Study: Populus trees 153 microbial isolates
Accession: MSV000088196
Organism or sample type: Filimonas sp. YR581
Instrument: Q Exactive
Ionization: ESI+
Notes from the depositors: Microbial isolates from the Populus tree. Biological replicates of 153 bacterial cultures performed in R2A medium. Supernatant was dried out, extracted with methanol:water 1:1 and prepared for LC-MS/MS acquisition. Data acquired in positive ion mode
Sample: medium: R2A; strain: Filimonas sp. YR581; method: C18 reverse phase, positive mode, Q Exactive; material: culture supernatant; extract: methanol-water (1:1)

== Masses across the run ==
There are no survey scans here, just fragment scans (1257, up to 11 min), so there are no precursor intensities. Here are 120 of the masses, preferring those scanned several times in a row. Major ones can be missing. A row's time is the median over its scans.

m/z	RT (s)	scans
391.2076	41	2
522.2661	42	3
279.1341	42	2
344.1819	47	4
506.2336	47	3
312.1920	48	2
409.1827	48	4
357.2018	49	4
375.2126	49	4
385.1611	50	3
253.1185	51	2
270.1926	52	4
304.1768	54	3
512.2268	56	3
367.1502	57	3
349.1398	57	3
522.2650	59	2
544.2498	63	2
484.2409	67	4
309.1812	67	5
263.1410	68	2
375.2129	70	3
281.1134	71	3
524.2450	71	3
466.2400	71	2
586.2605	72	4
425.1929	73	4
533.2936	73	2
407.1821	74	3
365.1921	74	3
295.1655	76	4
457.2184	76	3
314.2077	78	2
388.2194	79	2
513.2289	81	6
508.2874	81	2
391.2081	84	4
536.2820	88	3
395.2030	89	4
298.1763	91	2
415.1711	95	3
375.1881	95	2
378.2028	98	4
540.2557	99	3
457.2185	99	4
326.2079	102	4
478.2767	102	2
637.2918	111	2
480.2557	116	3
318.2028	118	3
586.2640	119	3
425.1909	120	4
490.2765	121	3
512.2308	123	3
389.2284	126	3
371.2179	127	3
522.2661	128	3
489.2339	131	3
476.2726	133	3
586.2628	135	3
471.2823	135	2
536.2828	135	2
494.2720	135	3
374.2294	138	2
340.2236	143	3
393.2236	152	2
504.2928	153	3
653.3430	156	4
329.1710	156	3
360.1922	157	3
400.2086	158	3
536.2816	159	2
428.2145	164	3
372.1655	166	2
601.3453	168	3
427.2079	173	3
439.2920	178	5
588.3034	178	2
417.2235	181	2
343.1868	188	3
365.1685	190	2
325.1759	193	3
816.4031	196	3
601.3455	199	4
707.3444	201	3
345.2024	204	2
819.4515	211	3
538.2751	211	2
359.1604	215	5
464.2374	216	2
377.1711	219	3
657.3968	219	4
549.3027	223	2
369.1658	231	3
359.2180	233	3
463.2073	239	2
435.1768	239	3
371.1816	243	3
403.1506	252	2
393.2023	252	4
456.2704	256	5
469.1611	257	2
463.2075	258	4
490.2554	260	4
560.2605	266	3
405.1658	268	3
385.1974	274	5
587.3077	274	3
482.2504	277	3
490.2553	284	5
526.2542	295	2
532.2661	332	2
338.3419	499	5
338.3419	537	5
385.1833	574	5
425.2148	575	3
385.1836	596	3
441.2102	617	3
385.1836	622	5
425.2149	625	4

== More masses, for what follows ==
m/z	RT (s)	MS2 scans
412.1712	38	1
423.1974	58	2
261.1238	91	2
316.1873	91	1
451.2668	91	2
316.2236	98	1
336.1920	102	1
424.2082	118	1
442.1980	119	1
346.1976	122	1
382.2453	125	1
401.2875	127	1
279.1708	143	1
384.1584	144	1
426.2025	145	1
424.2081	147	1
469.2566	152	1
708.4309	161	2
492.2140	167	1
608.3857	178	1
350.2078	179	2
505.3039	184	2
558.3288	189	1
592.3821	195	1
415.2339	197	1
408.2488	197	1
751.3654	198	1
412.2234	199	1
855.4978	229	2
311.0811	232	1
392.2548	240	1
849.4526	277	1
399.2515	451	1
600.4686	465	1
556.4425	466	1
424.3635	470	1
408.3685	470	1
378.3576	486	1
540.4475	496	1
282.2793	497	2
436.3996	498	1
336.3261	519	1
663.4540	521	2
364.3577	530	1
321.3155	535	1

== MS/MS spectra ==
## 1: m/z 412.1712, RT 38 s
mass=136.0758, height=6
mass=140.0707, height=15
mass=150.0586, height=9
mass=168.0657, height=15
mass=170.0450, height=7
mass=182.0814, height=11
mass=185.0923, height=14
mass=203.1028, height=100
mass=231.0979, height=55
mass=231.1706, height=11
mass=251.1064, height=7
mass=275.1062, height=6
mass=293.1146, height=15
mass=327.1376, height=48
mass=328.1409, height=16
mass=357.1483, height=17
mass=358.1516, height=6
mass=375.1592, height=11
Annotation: [M+H]+ of C18H25N3O8; a weak lead is Thr-Glu-Tyr, CC(O)C(N)C(=O)NC(CCC(=O)O)C(=O)NC(Cc1ccc(O)cc1)C(=O)O or something close to it. (p = 0.51).
Ranked candidates for C18H25N3O8 [M+H]+:
  Thr-Glu-Tyr, CC(O)C(N)C(=O)NC(CCC(=O)O)C(=O)NC(Cc1ccc(O)cc1)C(=O)O: 0.24
  other: 0.76
Assigned peaks:
  293.1146 C14H17N2O5+ (loss of C4H9NO3)
  251.1064 C17H15O2+
  231.0979 C9H15N2O5+ (loss of C9H11NO3)
  203.1028 C8H15N2O4+
  185.0923 C8H13N2O3+
  182.0814 C9H12NO3+
  170.0450 C7H8NO4+
  168.0657 C8H10NO3+
  140.0707 C7H10NO2+

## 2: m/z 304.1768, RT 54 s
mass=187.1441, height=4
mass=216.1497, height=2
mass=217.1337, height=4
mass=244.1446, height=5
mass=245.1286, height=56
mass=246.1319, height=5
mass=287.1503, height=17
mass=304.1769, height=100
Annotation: [M+H]+ of C15H21N5O2; a weak lead is N=C(N)NCCCC1NC(=O)C(Cc2ccccc2)NC1=O or something close to it. (p = 0.65).
Assigned peaks:
  304.1769 C15H22N5O2+ precursor
  287.1503 C15H19N4O2+ (loss of NH3)
  245.1286 C14H17N2O2+ (loss of CH5N3)
  244.1446 C14H18N3O+ (loss of CH4N2O)
  217.1337 C13H17N2O+ (loss of C2H5N3O)
  187.1441 C9H19N2O2+ (loss of C6H3N3)

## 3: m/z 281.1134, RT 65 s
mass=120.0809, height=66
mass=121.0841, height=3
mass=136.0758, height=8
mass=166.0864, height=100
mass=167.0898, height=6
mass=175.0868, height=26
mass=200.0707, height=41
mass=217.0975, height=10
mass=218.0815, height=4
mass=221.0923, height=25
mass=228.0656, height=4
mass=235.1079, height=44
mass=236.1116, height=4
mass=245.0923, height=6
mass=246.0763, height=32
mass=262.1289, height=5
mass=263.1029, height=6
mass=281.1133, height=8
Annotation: Asp-Phe, C13H16N2O5, [M+H]+, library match (level 2). SMILES NC(CC(=O)O)C(=O)NC(Cc1ccccc1)C(=O)O.
Assigned peaks:
  281.1133 C13H17N2O5+ precursor
  263.1029 C13H15N2O4+ (loss of H2O)
  246.0763 C13H12NO4+ (loss of H2O + NH3)
  245.0923 C13H13N2O3+ (loss of 2 H2O)
  235.1079 C12H15N2O3+ (loss of CH2O2)
  228.0656 C13H10NO3+ (loss of 2 H2O + NH3)
  221.0923 C11H13N2O3+ from *C(N)C(=O)NC(Cc1ccccc1)C(=O)O
  218.0815 C12H12NO3+ (loss of CH5NO2)
  217.0975 C12H13N2O2+ (loss of CH2O2 + H2O)
  200.0707 C12H10NO2+
  175.0868 C10H11N2O+ (loss of C3H6O4)
  166.0864 C9H12NO2+ from *NC(Cc1ccccc1)C(=O)O

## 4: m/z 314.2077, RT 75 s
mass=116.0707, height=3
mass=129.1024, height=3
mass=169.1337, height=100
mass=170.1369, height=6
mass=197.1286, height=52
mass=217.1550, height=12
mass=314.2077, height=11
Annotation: [M+H]+ of C15H27N3O4; probably Pro-Val-Val, CC(C)C(NC(=O)C(NC(=O)C1CCCN1)C(C)C)C(=O)O or a near isomer. (p = 0.78). Class: Polypeptides.
Assigned peaks:
  314.2077 C15H28N3O4+ precursor
  217.1550 C10H21N2O3+ (loss of C5H7NO)
  197.1286 C10H17N2O2+ (loss of C5H11NO2)
  169.1337 C9H17N2O+ (loss of C6H11NO3)

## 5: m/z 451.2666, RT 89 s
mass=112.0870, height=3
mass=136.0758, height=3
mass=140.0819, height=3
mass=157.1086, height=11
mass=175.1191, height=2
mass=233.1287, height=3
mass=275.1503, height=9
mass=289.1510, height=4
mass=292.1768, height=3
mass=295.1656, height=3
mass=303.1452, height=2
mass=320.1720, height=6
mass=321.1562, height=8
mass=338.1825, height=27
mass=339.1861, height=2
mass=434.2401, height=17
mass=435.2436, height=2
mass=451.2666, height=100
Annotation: [M+H]+ of C21H34N6O5; a weak lead is Arg-Tyr-Ile, CCC(C)C(NC(=O)C(Cc1ccc(O)cc1)NC(=O)C(N)CCCN=C(N)N)C(=O)O or something close to it. (p = 0.52). Class: Polypeptides.
Ranked candidates for C21H34N6O5 [M+H]+:
  Arg-Tyr-Ile, CCC(C)C(NC(=O)C(Cc1ccc(O)cc1)NC(=O)C(N)CCCN=C(N)N)C(=O)O: 0.05
  Arg-Tyr-Leu, CC(C)CC(NC(=O)C(Cc1ccc(O)cc1)NC(=O)C(N)CCCN=C(N)N)C(=O)O: 0.05
  other: 0.90
Assigned peaks:
  451.2666 C21H35N6O5+ precursor
  434.2401 C21H32N5O5+ (loss of NH3)
  338.1825 C15H24N5O4+ (loss of C6H11NO)
  321.1562 C15H21N4O4+ (loss of C6H14N2O)
  320.1720 C15H22N5O3+ (loss of C6H13NO2)
  303.1452 C15H19N4O3+ (loss of C6H16N2O2)
  295.1656 C15H23N2O4+ (loss of C6H12N4O)
  292.1768 C14H22N5O2+ (loss of C7H13NO3)
  289.1510 C11H21N4O5+ (loss of C10H14N2)
  275.1503 C14H19N4O2+ (loss of C7H16N2O3)
  233.1287 C13H17N2O2+
  175.1191 C6H15N4O2+
  157.1086 C6H13N4O+
  140.0819 C6H10N3O+
  112.0870 C5H10N3+

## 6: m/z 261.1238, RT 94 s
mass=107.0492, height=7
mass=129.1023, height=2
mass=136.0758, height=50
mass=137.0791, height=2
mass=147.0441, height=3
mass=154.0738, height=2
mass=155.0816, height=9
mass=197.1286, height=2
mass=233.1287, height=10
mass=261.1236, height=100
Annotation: C14H16N2O3, [M+H]+: cyclo(tyrosyl-prolyl) or an isomer (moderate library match). O=C1C(Cc2ccc(O)cc2)N=C(O)C2CCCN12.
Assigned peaks:
  261.1236 C14H17N2O3+ precursor
  233.1287 C13H17N2O2+ (loss of CO)
  155.0816 C7H11N2O2+ (loss of C7H6O)
  147.0441 C9H7O2+ (loss of C5H10N2O)
  107.0492 C7H7O+ (loss of C7H10N2O2)

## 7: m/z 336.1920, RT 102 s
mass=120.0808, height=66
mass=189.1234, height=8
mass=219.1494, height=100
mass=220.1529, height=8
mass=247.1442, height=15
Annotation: [M+H]+ of C17H25N3O4; a weak lead is Phe-Val-Ala, CC(NC(=O)C(NC(=O)C(N)Cc1ccccc1)C(C)C)C(=O)O or something close to it. (p = 0.51).
Ranked candidates for C17H25N3O4 [M+H]+:
  Phe-Val-Ala, CC(NC(=O)C(NC(=O)C(N)Cc1ccccc1)C(C)C)C(=O)O: 0.35
  other: 0.65
Assigned peaks:
  247.1442 C14H19N2O2+ (loss of C3H7NO2)
  219.1494 C13H19N2O+ (loss of C4H7NO3)
  189.1234 C8H17N2O3+ (loss of C9H9NO)

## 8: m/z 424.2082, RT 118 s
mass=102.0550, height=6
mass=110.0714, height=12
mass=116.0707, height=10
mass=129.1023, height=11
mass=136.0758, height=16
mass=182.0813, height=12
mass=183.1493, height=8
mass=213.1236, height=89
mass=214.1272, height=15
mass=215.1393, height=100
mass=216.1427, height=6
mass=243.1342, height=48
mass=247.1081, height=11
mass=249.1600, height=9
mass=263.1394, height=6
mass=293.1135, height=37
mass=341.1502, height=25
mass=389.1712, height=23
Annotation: [M+H]+ of C20H29N3O7; a weak lead is Ile-Tyr-Glu, CCC(C)C(N)C(=O)NC(Cc1ccc(O)cc1)C(=O)NC(CCC(=O)O)C(=O)O or something close to it. (p = 0.52).
Assigned peaks:
  389.1712 C20H25N2O6+ (loss of H2O + NH3)
  341.1502 C19H21N2O4+
  293.1135 C14H17N2O5+ (loss of C6H13NO2)
  263.1394 C14H19N2O3+ (loss of C6H11NO4)
  249.1600 C14H21N2O2+ (loss of C6H9NO5)
  247.1081 C13H15N2O3+ (loss of C7H15NO4)
  243.1342 C11H19N2O4+ (loss of C9H11NO3)
  215.1393 C10H19N2O3+
  213.1236 C10H17N2O3+
  183.1493 C10H19N2O+
  182.0813 C9H12NO3+
  116.0707 C5H10NO2+
  110.0714 C5H8N3+
  102.0550 C4H8NO2+

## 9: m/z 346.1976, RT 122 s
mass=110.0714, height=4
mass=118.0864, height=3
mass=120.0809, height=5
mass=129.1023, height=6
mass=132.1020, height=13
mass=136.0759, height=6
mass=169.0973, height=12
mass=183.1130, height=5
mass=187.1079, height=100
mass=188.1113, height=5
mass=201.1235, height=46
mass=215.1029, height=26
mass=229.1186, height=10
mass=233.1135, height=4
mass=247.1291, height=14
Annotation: [M+H]+ of C15H27N3O6; a weak lead is Ile-Asp-Val, CCC(C)C(N)C(=O)NC(CC(=O)O)C(=O)NC(C(=O)O)C(C)C or something close to it. (p = 0.50). Class: Polypeptides.
Assigned peaks:
  247.1291 C10H19N2O5+ (loss of C5H9NO)
  233.1135 C9H17N2O5+ (loss of C6H11NO)
  229.1186 C10H17N2O4+ (loss of C5H11NO2)
  215.1029 C9H15N2O4+ (loss of C6H13NO2)
  201.1235 C9H17N2O3+ (loss of C6H11NO3)
  187.1079 C8H15N2O3+ (loss of C7H13NO3)
  183.1130 C9H15N2O2+ (loss of C6H13NO4)
  169.0973 C8H13N2O2+ (loss of C7H15NO4)
  132.1020 C6H14NO2+
  110.0714 C5H8N3+

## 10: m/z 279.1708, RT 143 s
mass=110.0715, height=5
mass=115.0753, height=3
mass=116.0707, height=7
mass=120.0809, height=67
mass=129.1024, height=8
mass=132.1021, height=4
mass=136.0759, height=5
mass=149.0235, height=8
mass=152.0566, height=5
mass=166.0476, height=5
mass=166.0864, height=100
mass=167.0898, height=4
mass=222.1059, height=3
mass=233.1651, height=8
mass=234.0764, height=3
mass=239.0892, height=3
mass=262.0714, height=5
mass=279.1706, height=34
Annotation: [M+H]+ of C15H22N2O3; a weak lead is H-Leu-Phe-OH, CC(C)CC(N)C(=O)NC(Cc1ccccc1)C(=O)O or something close to it. (p = 0.57). Class: Carboxylic acids and derivatives.
Assigned peaks:
  279.1706 C15H23N2O3+ precursor
  233.1651 C14H21N2O+ (loss of CH2O2)
  166.0864 C9H12NO2+ (loss of C6H11NO)
  149.0235 C8H5O3+ (loss of C7H18N2)
  132.1021 C6H14NO2+ (loss of C9H9NO)
  116.0707 C5H10NO2+ (loss of C10H13NO)

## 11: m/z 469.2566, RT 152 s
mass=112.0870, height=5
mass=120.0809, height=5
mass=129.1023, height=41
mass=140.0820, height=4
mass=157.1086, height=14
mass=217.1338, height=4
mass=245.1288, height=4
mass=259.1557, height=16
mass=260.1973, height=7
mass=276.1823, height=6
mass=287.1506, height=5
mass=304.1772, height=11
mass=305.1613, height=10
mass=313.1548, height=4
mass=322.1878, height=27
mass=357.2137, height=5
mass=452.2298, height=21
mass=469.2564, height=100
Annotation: [M+H]+ of C24H32N6O4; a weak lead is Arg-Phe-Phe, NC(N)=NCCCC(N)C(=O)NC(Cc1ccccc1)C(=O)NC(Cc1ccccc1)C(=O)O or something close to it. (p = 0.52). Class: Polypeptides.
Ranked candidates for C24H32N6O4 [M+H]+:
  Arg-Phe-Phe, NC(N)=NCCCC(N)C(=O)NC(Cc1ccccc1)C(=O)NC(Cc1ccccc1)C(=O)O: 0.39
  Phe-Arg-Phe, NC(N)=NCCCC(NC(=O)C(N)Cc1ccccc1)C(=O)NC(Cc1ccccc1)C(=O)O: 0.05
  other: 0.56
Assigned peaks:
  469.2564 C24H33N6O4+ precursor
  452.2298 C24H30N5O4+ (loss of NH3)
  322.1878 C15H24N5O3+ (loss of C9H9NO)
  313.1548 C18H21N2O3+ (loss of C6H12N4O)
  305.1613 C15H21N4O3+ (loss of C9H12N2O)
  304.1772 C15H22N5O2+ (loss of C9H11NO2)
  287.1506 C15H19N4O2+ (loss of C9H14N2O2)
  276.1823 C14H22N5O+ (loss of C10H11NO3)
  260.1973 C12H26N3O3+
  259.1557 C14H19N4O+
  245.1288 C14H17N2O2+
  217.1338 C13H17N2O+
  157.1086 C6H13N4O+
  140.0820 C6H10N3O+
  112.0870 C5H10N3+

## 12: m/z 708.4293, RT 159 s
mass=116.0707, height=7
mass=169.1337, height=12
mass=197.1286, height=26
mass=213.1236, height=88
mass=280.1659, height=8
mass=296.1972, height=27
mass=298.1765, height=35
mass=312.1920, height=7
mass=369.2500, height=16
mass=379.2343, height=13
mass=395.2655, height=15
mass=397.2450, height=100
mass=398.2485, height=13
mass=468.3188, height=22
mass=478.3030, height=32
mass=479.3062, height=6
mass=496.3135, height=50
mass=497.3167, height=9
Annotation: [M+H]+ of C34H57N7O9; probably CC(C)C(NC(=O)C(NC(=O)C1CCCN1C(=O)C(N)C(C)O)C(C)C)C(=O)NC(C(=O)N1CCCC1C(=O)N1CCCC1C(=O)O)C(C)C or a near isomer. (p = 0.80). Class: Polypeptides.
Assigned peaks:
  496.3135 C24H42N5O6+
  312.1920 C15H26N3O4+
  298.1765 C14H24N3O4+
  296.1972 C15H26N3O3+
  280.1659 C14H22N3O3+
  213.1236 C10H17N2O3+
  197.1286 C10H17N2O2+
  169.1337 C9H17N2O+
  116.0707 C5H10NO2+

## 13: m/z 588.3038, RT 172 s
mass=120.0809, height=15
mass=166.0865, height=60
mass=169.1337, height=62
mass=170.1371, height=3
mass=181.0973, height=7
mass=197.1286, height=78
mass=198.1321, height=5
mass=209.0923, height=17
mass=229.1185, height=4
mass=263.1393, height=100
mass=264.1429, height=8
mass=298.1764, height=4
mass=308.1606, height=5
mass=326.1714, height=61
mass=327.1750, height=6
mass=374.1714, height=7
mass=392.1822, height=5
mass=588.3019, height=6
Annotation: [M+H]+ of C29H41N5O8; probably CC(C)C(NC(=O)C1CCCN1)C(=O)NC(CCC(=O)O)C(=O)N1CCCC1C(=O)NC(Cc1ccccc1)C(=O)O or a near isomer. (p = 0.80). Class: Polypeptides.
Assigned peaks:
  588.3019 C29H42N5O8+ precursor
  392.1822 C19H26N3O6+ (loss of C10H16N2O2)
  374.1714 C19H24N3O5+
  326.1714 C15H24N3O5+
  308.1606 C15H22N3O4+
  298.1764 C14H24N3O4+
  263.1393 C14H19N2O3+
  209.0923 C10H13N2O3+
  197.1286 C10H17N2O2+
  181.0973 C9H13N2O2+
  169.1337 C9H17N2O+
  166.0865 C9H12NO2+

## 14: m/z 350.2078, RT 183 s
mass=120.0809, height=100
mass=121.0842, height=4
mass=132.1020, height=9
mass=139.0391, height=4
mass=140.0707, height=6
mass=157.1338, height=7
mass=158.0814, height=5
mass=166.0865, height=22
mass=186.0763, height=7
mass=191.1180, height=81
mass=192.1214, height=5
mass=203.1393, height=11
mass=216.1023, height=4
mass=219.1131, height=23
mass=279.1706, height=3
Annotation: [M+H]+ of C18H27N3O4; a weak lead is Leu-Ala-Phe, CC(C)CC(N)C(=O)NC(C)C(=O)NC(Cc1ccccc1)C(=O)O or something close to it. (p = 0.51).
Assigned peaks:
  219.1131 C12H15N2O2+ (loss of C6H13NO2)
  216.1023 C13H14NO2+ (loss of C5H14N2O2)
  203.1393 C9H19N2O3+ (loss of C9H9NO)
  191.1180 C11H15N2O+ (loss of C7H13NO3)
  186.0763 C8H12NO4+ (loss of C10H16N2)
  166.0865 C9H12NO2+ (loss of C9H16N2O2)
  158.0814 C7H12NO3+ (loss of C11H16N2O)
  157.1338 C8H17N2O+ (loss of C10H11NO3)
  140.0707 C7H10NO2+
  132.1020 C6H14NO2+

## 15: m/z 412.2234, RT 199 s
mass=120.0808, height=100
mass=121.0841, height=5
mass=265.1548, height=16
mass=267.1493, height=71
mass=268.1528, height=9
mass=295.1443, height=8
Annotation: [M+H]+ of C23H29N3O4; probably Phe-Phe-Val, CC(C)C(NC(=O)C(Cc1ccccc1)NC(=O)C(N)Cc1ccccc1)C(=O)O or a near isomer. (p = 0.73).
Assigned peaks:
  295.1443 C18H19N2O2+ (loss of C5H11NO2)
  267.1493 C17H19N2O+ (loss of C6H11NO3)
  265.1548 C14H21N2O3+ (loss of C9H9NO)

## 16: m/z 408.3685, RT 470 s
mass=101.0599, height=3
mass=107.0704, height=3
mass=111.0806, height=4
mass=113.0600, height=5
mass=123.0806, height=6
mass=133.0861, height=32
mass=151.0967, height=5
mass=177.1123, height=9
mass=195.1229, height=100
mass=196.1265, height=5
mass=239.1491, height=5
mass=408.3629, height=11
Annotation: [M+NH4]+ of C22H46O5; a weak lead is 2-[2-[2-(2-tetradecoxyethoxy)ethoxy]ethoxy]ethanol, CCCCCCCCCCCCCCOCCOCCOCCOCCO or something close to it. (p = 0.69).
Assigned peaks:
  195.1229 C8H19O5+
  151.0967 C6H15O4+
  123.0806 C8H11O+
  113.0600 C6H9O2+

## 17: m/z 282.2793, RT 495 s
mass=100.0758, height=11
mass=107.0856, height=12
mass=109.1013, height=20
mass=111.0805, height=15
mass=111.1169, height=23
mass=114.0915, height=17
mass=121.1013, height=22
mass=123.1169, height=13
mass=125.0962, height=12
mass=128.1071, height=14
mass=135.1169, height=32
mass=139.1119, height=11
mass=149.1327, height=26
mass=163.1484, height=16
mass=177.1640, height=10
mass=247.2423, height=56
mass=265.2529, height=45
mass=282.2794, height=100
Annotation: Tentatively the lipid FA 18:1 amide (C18H35NO, [M+H]+). (p = 0.52).
Assigned peaks:
  282.2794 C18H36NO+ precursor
  265.2529 C18H33O+ (loss of NH3)
  247.2423 C18H31+ (loss of H2O + NH3)
  149.1327 C11H17+
  139.1119 C9H15O+ (loss of C9H21N)
  135.1169 C10H15+
  128.1071 C7H14NO+ (loss of C11H22)
  125.0962 C8H13O+ (loss of C10H23N)
  123.1169 C9H15+ (loss of C9H21NO)
  121.1013 C9H13+
  114.0915 C6H12NO+ (loss of C12H24)
  111.1169 C8H15+ (loss of C10H21NO)
  111.0805 C7H11O+ (loss of C11H25N)
  109.1013 C8H13+ (loss of C10H23NO)
  107.0856 C8H11+
  100.0758 C5H10NO+ (loss of C13H26)

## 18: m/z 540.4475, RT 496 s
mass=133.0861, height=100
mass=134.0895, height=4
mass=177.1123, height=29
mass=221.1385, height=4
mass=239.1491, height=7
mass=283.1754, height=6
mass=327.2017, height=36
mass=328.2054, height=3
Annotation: [M+NH4]+ of C28H58O8; a weak lead is CCCCCCCCCCCCCCOCCOCCOCCOCCOCCOCCOCCO or something close to it. (p = 0.51). Class: Organooxygen compounds.
Assigned peaks:
  327.2017 C14H31O8+
  283.1754 C12H27O7+
  239.1491 C10H23O6+

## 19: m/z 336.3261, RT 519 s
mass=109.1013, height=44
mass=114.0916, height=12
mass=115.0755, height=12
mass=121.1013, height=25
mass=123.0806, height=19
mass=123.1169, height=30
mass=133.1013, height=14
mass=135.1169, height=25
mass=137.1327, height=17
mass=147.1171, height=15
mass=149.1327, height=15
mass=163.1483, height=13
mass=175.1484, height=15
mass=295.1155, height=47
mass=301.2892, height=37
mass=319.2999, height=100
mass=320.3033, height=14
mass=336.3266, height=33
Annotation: Tentatively the lipid FA 22:2 amide (C22H41NO, [M+H]+). (p = 0.67).
Assigned peaks:
  336.3266 C22H42NO+ precursor
  319.2999 C22H39O+ (loss of NH3)
  301.2892 C22H37+ (loss of H2O + NH3)
  175.1484 C13H19+
  163.1483 C12H19+ (loss of C10H23NO)
  149.1327 C11H17+ (loss of C11H25NO)
  147.1171 C11H15+
  137.1327 C10H17+ (loss of C12H25NO)
  135.1169 C10H15+
  133.1013 C10H13+
  123.1169 C9H15+
  123.0806 C8H11O+
  121.1013 C9H13+
  114.0916 C6H12NO+
  109.1013 C8H13+

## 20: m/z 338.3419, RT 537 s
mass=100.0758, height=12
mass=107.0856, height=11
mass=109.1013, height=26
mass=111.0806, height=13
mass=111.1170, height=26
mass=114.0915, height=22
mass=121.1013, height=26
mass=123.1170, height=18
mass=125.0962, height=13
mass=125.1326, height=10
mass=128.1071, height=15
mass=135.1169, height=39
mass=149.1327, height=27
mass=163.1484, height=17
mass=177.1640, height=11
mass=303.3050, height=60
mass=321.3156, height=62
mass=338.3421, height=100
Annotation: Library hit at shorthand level: FA 22:1 amide | C22H43NO | [M+H]+.
Assigned peaks:
  338.3421 C22H44NO+ precursor
  321.3156 C22H41O+ (loss of NH3)
  303.3050 C22H39+ (loss of H2O + NH3)
  177.1640 C13H21+
  163.1484 C12H19+
  149.1327 C11H17+
  135.1169 C10H15+
  128.1071 C7H14NO+
  125.1326 C9H17+
  123.1170 C9H15+
  121.1013 C9H13+
  114.0915 C6H12NO+
  111.1170 C8H15+
  109.1013 C8H13+

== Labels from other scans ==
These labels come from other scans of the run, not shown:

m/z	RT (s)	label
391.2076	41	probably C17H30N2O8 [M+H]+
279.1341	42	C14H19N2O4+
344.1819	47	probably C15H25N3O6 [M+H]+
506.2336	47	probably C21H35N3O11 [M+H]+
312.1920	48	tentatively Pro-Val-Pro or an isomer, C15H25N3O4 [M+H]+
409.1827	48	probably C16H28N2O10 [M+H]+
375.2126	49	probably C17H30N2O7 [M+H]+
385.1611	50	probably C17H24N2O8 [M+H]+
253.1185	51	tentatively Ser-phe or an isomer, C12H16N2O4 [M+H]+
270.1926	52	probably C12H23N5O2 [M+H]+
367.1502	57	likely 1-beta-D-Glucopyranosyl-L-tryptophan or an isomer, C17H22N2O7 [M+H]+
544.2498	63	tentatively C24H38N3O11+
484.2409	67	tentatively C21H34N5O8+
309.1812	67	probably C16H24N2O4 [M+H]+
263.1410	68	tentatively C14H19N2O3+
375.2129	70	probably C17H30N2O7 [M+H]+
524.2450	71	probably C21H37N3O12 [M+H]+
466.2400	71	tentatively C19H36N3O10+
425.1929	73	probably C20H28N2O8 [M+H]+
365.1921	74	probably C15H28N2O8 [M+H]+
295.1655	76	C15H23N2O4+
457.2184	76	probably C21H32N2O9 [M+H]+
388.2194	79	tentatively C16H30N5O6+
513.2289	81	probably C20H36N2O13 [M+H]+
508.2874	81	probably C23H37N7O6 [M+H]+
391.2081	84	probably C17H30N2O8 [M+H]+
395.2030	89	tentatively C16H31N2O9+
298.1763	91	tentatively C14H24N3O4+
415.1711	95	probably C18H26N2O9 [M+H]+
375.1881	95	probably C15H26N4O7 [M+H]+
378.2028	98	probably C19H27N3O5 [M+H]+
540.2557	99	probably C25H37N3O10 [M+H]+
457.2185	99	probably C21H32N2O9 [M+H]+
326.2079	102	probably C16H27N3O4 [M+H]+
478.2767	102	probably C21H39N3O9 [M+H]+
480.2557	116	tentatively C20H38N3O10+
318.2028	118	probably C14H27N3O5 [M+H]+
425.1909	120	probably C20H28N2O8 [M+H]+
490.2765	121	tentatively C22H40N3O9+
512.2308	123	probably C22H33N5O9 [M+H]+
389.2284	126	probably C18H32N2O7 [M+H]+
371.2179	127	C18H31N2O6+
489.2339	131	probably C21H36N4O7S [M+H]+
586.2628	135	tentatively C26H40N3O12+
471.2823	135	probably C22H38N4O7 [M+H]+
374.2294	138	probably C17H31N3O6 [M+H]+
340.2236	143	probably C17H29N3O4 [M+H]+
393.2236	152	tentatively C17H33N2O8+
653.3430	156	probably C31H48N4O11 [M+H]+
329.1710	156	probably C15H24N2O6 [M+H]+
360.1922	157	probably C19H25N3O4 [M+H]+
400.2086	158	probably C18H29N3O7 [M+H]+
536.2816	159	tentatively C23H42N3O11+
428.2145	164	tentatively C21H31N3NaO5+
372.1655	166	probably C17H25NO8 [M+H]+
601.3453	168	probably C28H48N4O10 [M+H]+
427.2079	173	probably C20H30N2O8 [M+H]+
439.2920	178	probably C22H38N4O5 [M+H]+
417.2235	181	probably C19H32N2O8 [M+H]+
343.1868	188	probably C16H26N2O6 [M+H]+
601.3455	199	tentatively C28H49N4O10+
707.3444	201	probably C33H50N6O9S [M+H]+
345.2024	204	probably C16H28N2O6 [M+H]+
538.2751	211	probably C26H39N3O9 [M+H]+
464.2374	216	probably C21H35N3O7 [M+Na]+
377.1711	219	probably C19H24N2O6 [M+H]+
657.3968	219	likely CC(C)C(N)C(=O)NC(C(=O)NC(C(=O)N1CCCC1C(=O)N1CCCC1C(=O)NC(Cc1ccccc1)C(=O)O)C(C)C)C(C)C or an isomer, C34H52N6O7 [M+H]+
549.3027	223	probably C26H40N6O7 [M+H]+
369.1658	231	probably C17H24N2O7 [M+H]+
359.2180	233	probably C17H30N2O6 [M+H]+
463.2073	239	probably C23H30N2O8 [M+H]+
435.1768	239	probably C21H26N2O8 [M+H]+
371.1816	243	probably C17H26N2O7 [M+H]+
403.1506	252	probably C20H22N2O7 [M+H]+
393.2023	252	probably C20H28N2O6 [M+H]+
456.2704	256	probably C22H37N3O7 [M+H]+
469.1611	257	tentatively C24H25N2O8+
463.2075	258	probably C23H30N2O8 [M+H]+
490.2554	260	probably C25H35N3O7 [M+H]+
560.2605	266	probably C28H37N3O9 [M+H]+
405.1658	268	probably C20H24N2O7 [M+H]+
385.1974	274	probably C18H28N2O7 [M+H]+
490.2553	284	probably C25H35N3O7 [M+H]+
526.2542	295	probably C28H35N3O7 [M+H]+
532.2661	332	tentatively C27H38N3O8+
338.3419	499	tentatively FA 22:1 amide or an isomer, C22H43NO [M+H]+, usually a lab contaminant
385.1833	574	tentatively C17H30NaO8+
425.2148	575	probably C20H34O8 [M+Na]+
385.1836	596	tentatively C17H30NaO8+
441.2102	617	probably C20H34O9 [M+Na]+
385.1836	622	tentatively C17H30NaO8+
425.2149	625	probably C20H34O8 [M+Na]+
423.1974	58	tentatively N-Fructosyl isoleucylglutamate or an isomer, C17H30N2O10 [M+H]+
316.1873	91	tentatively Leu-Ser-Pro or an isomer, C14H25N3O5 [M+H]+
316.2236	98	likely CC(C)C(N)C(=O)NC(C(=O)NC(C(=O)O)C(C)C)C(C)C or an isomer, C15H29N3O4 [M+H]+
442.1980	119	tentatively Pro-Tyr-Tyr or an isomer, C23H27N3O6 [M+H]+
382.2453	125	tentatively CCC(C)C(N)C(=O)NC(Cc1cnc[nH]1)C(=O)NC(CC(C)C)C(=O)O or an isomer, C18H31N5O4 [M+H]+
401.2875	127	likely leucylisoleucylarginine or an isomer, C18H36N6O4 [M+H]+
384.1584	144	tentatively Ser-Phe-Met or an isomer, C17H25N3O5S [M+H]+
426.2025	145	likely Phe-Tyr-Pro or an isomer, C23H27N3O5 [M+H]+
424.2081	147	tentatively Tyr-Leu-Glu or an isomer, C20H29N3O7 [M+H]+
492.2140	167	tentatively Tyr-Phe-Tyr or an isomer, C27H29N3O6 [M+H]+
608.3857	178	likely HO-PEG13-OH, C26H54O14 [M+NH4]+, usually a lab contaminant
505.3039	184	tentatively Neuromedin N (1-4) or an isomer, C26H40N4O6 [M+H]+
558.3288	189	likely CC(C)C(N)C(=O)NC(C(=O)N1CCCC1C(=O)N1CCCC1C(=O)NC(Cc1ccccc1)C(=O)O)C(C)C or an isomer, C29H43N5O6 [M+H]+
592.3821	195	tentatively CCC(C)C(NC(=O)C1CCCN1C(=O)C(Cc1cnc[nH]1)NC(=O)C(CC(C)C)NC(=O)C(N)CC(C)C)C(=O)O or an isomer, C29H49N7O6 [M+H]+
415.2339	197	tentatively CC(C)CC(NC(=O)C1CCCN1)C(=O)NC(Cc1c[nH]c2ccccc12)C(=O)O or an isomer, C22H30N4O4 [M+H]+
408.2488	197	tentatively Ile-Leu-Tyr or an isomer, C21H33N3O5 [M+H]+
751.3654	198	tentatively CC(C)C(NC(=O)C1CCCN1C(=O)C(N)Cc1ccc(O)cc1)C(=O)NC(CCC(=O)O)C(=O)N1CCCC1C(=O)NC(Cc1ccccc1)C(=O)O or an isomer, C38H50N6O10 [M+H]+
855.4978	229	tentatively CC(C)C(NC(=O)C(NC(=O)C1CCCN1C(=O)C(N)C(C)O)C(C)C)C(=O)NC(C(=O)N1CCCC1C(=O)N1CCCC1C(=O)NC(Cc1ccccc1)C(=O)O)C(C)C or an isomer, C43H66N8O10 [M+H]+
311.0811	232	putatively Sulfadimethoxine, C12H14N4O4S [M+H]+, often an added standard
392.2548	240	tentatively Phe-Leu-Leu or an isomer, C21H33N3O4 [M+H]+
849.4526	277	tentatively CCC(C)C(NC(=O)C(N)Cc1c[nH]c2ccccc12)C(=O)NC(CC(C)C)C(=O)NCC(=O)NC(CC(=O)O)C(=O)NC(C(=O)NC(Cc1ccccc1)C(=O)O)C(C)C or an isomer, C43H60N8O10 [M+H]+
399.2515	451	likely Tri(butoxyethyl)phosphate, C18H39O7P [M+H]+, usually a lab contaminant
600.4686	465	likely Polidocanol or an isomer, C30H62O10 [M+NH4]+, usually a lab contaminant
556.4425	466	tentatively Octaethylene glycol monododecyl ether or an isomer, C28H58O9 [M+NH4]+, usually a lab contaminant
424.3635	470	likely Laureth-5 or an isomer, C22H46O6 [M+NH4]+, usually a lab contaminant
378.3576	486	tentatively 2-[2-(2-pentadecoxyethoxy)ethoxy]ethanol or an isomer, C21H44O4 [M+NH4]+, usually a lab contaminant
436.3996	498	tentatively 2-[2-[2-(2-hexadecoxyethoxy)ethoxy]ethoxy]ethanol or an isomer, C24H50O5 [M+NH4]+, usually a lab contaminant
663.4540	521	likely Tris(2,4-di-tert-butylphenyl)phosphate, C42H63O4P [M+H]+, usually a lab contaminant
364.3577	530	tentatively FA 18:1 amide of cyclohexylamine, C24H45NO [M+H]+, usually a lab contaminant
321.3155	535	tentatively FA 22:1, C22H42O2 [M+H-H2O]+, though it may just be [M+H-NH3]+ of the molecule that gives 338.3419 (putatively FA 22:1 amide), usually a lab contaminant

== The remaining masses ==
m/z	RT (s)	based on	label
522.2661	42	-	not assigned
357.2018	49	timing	probably [M+H-H2O]+ of the molecule that gives 375.2126 (C17H30N2O7)
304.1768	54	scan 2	tentatively N=C(N)NCCCC1NC(=O)C(Cc2ccccc2)NC1=O or an isomer, C15H21N5O2 [M+H]+
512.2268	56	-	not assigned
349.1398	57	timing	probably [M+H-H2O]+ of the molecule that gives 367.1502 (likely 1-beta-D-Glucopyranosyl-L-tryptophan or an isomer)
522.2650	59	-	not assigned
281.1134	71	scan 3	putatively Asp-Phe, C13H16N2O5 [M+H]+
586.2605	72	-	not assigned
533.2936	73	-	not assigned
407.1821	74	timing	probably [M+H-H2O]+ of the molecule that gives 425.1929 (C20H28N2O8)
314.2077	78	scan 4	likely Pro-Val-Val or an isomer, C15H27N3O4 [M+H]+
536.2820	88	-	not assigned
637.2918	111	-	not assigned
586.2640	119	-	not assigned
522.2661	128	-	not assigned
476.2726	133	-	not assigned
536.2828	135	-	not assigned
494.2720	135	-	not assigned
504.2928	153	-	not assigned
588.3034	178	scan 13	likely CC(C)C(NC(=O)C1CCCN1)C(=O)NC(CCC(=O)O)C(=O)N1CCCC1C(=O)NC(Cc1ccccc1)C(=O)O or an isomer, C29H41N5O8 [M+H]+
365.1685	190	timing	probably [M+Na]+ of the molecule that gives 343.1868 (C16H26N2O6)
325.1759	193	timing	probably [M+H-H2O]+ of the molecule that gives 343.1868 (C16H26N2O6)
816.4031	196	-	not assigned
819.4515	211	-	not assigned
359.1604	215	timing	probably [M+H-H2O]+ of the molecule that gives 377.1711 (C19H24N2O6)
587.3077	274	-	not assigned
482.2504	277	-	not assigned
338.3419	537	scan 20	putatively FA 22:1 amide, C22H43NO [M+H]+, usually a lab contaminant
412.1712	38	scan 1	tentatively Thr-Glu-Tyr or an isomer, C18H25N3O8 [M+H]+
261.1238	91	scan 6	tentatively cyclo(tyrosyl-prolyl) or an isomer, C14H16N2O3 [M+H]+
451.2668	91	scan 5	tentatively Arg-Tyr-Ile or an isomer, C21H34N6O5 [M+H]+
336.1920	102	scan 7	tentatively Phe-Val-Ala or an isomer, C17H25N3O4 [M+H]+
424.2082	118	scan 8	tentatively Ile-Tyr-Glu or an isomer, C20H29N3O7 [M+H]+
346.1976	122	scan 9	tentatively Ile-Asp-Val or an isomer, C15H27N3O6 [M+H]+
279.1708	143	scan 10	tentatively H-Leu-Phe-OH or an isomer, C15H22N2O3 [M+H]+
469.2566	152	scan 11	tentatively Arg-Phe-Phe or an isomer, C24H32N6O4 [M+H]+
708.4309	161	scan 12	likely CC(C)C(NC(=O)C(NC(=O)C1CCCN1C(=O)C(N)C(C)O)C(C)C)C(=O)NC(C(=O)N1CCCC1C(=O)N1CCCC1C(=O)O)C(C)C or an isomer, C34H57N7O9 [M+H]+
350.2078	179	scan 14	tentatively Leu-Ala-Phe or an isomer, C18H27N3O4 [M+H]+
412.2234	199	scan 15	likely Phe-Phe-Val or an isomer, C23H29N3O4 [M+H]+
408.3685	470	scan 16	tentatively 2-[2-[2-(2-tetradecoxyethoxy)ethoxy]ethoxy]ethanol or an isomer, C22H46O5 [M+NH4]+, usually a lab contaminant
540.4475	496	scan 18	tentatively CCCCCCCCCCCCCCOCCOCCOCCOCCOCCOCCOCCO or an isomer, C28H58O8 [M+NH4]+, usually a lab contaminant
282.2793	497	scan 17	tentatively FA 18:1 amide, C18H35NO [M+H]+, usually a lab contaminant
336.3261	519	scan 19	tentatively FA 22:2 amide, C22H41NO [M+H]+, usually a lab contaminant

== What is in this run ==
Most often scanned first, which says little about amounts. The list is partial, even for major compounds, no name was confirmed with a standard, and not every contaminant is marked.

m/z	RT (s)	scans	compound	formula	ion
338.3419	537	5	putatively FA 22:1 amide, usually a lab contaminant	C22H43NO	[M+H]+
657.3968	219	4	likely CC(C)C(N)C(=O)NC(C(=O)NC(C(=O)N1CCCC1C(=O)N1CCCC1C(=O)NC(Cc1ccccc1)C(=O)O)C(C)C)C(C)C or an isomer	C34H52N6O7	[M+H]+
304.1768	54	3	tentatively N=C(N)NCCCC1NC(=O)C(Cc2ccccc2)NC1=O or an isomer	C15H21N5O2	[M+H]+
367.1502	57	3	likely 1-beta-D-Glucopyranosyl-L-tryptophan or an isomer	C17H22N2O7	[M+H]+
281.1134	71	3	putatively Asp-Phe	C13H16N2O5	[M+H]+
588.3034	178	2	likely CC(C)C(NC(=O)C1CCCN1)C(=O)NC(CCC(=O)O)C(=O)N1CCCC1C(=O)NC(Cc1ccccc1)C(=O)O or an isomer	C29H41N5O8	[M+H]+
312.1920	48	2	tentatively Pro-Val-Pro or an isomer	C15H25N3O4	[M+H]+
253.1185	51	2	tentatively Ser-phe or an isomer	C12H16N2O4	[M+H]+
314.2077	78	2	likely Pro-Val-Val or an isomer	C15H27N3O4	[M+H]+
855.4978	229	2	tentatively CC(C)C(NC(=O)C(NC(=O)C1CCCN1C(=O)C(N)C(C)O)C(C)C)C(=O)NC(C(=O)N1CCCC1C(=O)N1CCCC1C(=O)NC(Cc1ccccc1)C(=O)O)C(C)C or an isomer	C43H66N8O10	[M+H]+
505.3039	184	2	tentatively Neuromedin N (1-4) or an isomer	C26H40N4O6	[M+H]+
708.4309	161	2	likely CC(C)C(NC(=O)C(NC(=O)C1CCCN1C(=O)C(N)C(C)O)C(C)C)C(=O)NC(C(=O)N1CCCC1C(=O)N1CCCC1C(=O)O)C(C)C or an isomer	C34H57N7O9	[M+H]+
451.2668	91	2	tentatively Arg-Tyr-Ile or an isomer	C21H34N6O5	[M+H]+
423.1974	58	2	tentatively N-Fructosyl isoleucylglutamate or an isomer	C17H30N2O10	[M+H]+
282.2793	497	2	tentatively FA 18:1 amide, usually a lab contaminant	C18H35NO	[M+H]+
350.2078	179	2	tentatively Leu-Ala-Phe or an isomer	C18H27N3O4	[M+H]+
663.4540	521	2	likely Tris(2,4-di-tert-butylphenyl)phosphate, usually a lab contaminant	C42H63O4P	[M+H]+
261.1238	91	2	tentatively cyclo(tyrosyl-prolyl) or an isomer	C14H16N2O3	[M+H]+
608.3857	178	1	likely HO-PEG13-OH, usually a lab contaminant	C26H54O14	[M+NH4]+
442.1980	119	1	tentatively Pro-Tyr-Tyr or an isomer	C23H27N3O6	[M+H]+
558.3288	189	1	likely CC(C)C(N)C(=O)NC(C(=O)N1CCCC1C(=O)N1CCCC1C(=O)NC(Cc1ccccc1)C(=O)O)C(C)C or an isomer	C29H43N5O6	[M+H]+
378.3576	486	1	tentatively 2-[2-(2-pentadecoxyethoxy)ethoxy]ethanol or an isomer, usually a lab contaminant	C21H44O4	[M+NH4]+
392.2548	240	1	tentatively Phe-Leu-Leu or an isomer	C21H33N3O4	[M+H]+
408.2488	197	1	tentatively Ile-Leu-Tyr or an isomer	C21H33N3O5	[M+H]+
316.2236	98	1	likely CC(C)C(N)C(=O)NC(C(=O)NC(C(=O)O)C(C)C)C(C)C or an isomer	C15H29N3O4	[M+H]+
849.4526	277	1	tentatively CCC(C)C(NC(=O)C(N)Cc1c[nH]c2ccccc12)C(=O)NC(CC(C)C)C(=O)NCC(=O)NC(CC(=O)O)C(=O)NC(C(=O)NC(Cc1ccccc1)C(=O)O)C(C)C or an isomer	C43H60N8O10	[M+H]+
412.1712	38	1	tentatively Thr-Glu-Tyr or an isomer	C18H25N3O8	[M+H]+
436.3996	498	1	tentatively 2-[2-[2-(2-hexadecoxyethoxy)ethoxy]ethoxy]ethanol or an isomer, usually a lab contaminant	C24H50O5	[M+NH4]+
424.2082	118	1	tentatively Ile-Tyr-Glu or an isomer	C20H29N3O7	[M+H]+
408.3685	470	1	tentatively 2-[2-[2-(2-tetradecoxyethoxy)ethoxy]ethoxy]ethanol or an isomer, usually a lab contaminant	C22H46O5	[M+NH4]+
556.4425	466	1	tentatively Octaethylene glycol monododecyl ether or an isomer, usually a lab contaminant	C28H58O9	[M+NH4]+
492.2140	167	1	tentatively Tyr-Phe-Tyr or an isomer	C27H29N3O6	[M+H]+
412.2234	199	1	likely Phe-Phe-Val or an isomer	C23H29N3O4	[M+H]+
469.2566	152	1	tentatively Arg-Phe-Phe or an isomer	C24H32N6O4	[M+H]+
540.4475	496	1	tentatively CCCCCCCCCCCCCCOCCOCCOCCOCCOCCOCCOCCO or an isomer, usually a lab contaminant	C28H58O8	[M+NH4]+
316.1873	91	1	tentatively Leu-Ser-Pro or an isomer	C14H25N3O5	[M+H]+
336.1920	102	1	tentatively Phe-Val-Ala or an isomer	C17H25N3O4	[M+H]+
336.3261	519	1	tentatively FA 22:2 amide, usually a lab contaminant	C22H41NO	[M+H]+
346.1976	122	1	tentatively Ile-Asp-Val or an isomer	C15H27N3O6	[M+H]+
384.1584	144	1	tentatively Ser-Phe-Met or an isomer	C17H25N3O5S	[M+H]+
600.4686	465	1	likely Polidocanol or an isomer, usually a lab contaminant	C30H62O10	[M+NH4]+
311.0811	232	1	putatively Sulfadimethoxine, often an added standard	C12H14N4O4S	[M+H]+
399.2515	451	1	likely Tri(butoxyethyl)phosphate, usually a lab contaminant	C18H39O7P	[M+H]+
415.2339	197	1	tentatively CC(C)CC(NC(=O)C1CCCN1)C(=O)NC(Cc1c[nH]c2ccccc12)C(=O)O or an isomer	C22H30N4O4	[M+H]+
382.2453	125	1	tentatively CCC(C)C(N)C(=O)NC(Cc1cnc[nH]1)C(=O)NC(CC(C)C)C(=O)O or an isomer	C18H31N5O4	[M+H]+
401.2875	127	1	likely leucylisoleucylarginine or an isomer	C18H36N6O4	[M+H]+
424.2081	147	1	tentatively Tyr-Leu-Glu or an isomer	C20H29N3O7	[M+H]+
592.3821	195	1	tentatively CCC(C)C(NC(=O)C1CCCN1C(=O)C(Cc1cnc[nH]1)NC(=O)C(CC(C)C)NC(=O)C(N)CC(C)C)C(=O)O or an isomer	C29H49N7O6	[M+H]+
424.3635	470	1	likely Laureth-5 or an isomer, usually a lab contaminant	C22H46O6	[M+NH4]+
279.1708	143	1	tentatively H-Leu-Phe-OH or an isomer	C15H22N2O3	[M+H]+
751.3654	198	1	tentatively CC(C)C(NC(=O)C1CCCN1C(=O)C(N)Cc1ccc(O)cc1)C(=O)NC(CCC(=O)O)C(=O)N1CCCC1C(=O)NC(Cc1ccccc1)C(=O)O or an isomer	C38H50N6O10	[M+H]+
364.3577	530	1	tentatively FA 18:1 amide of cyclohexylamine, usually a lab contaminant	C24H45NO	[M+H]+
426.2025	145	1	likely Phe-Tyr-Pro or an isomer	C23H27N3O5	[M+H]+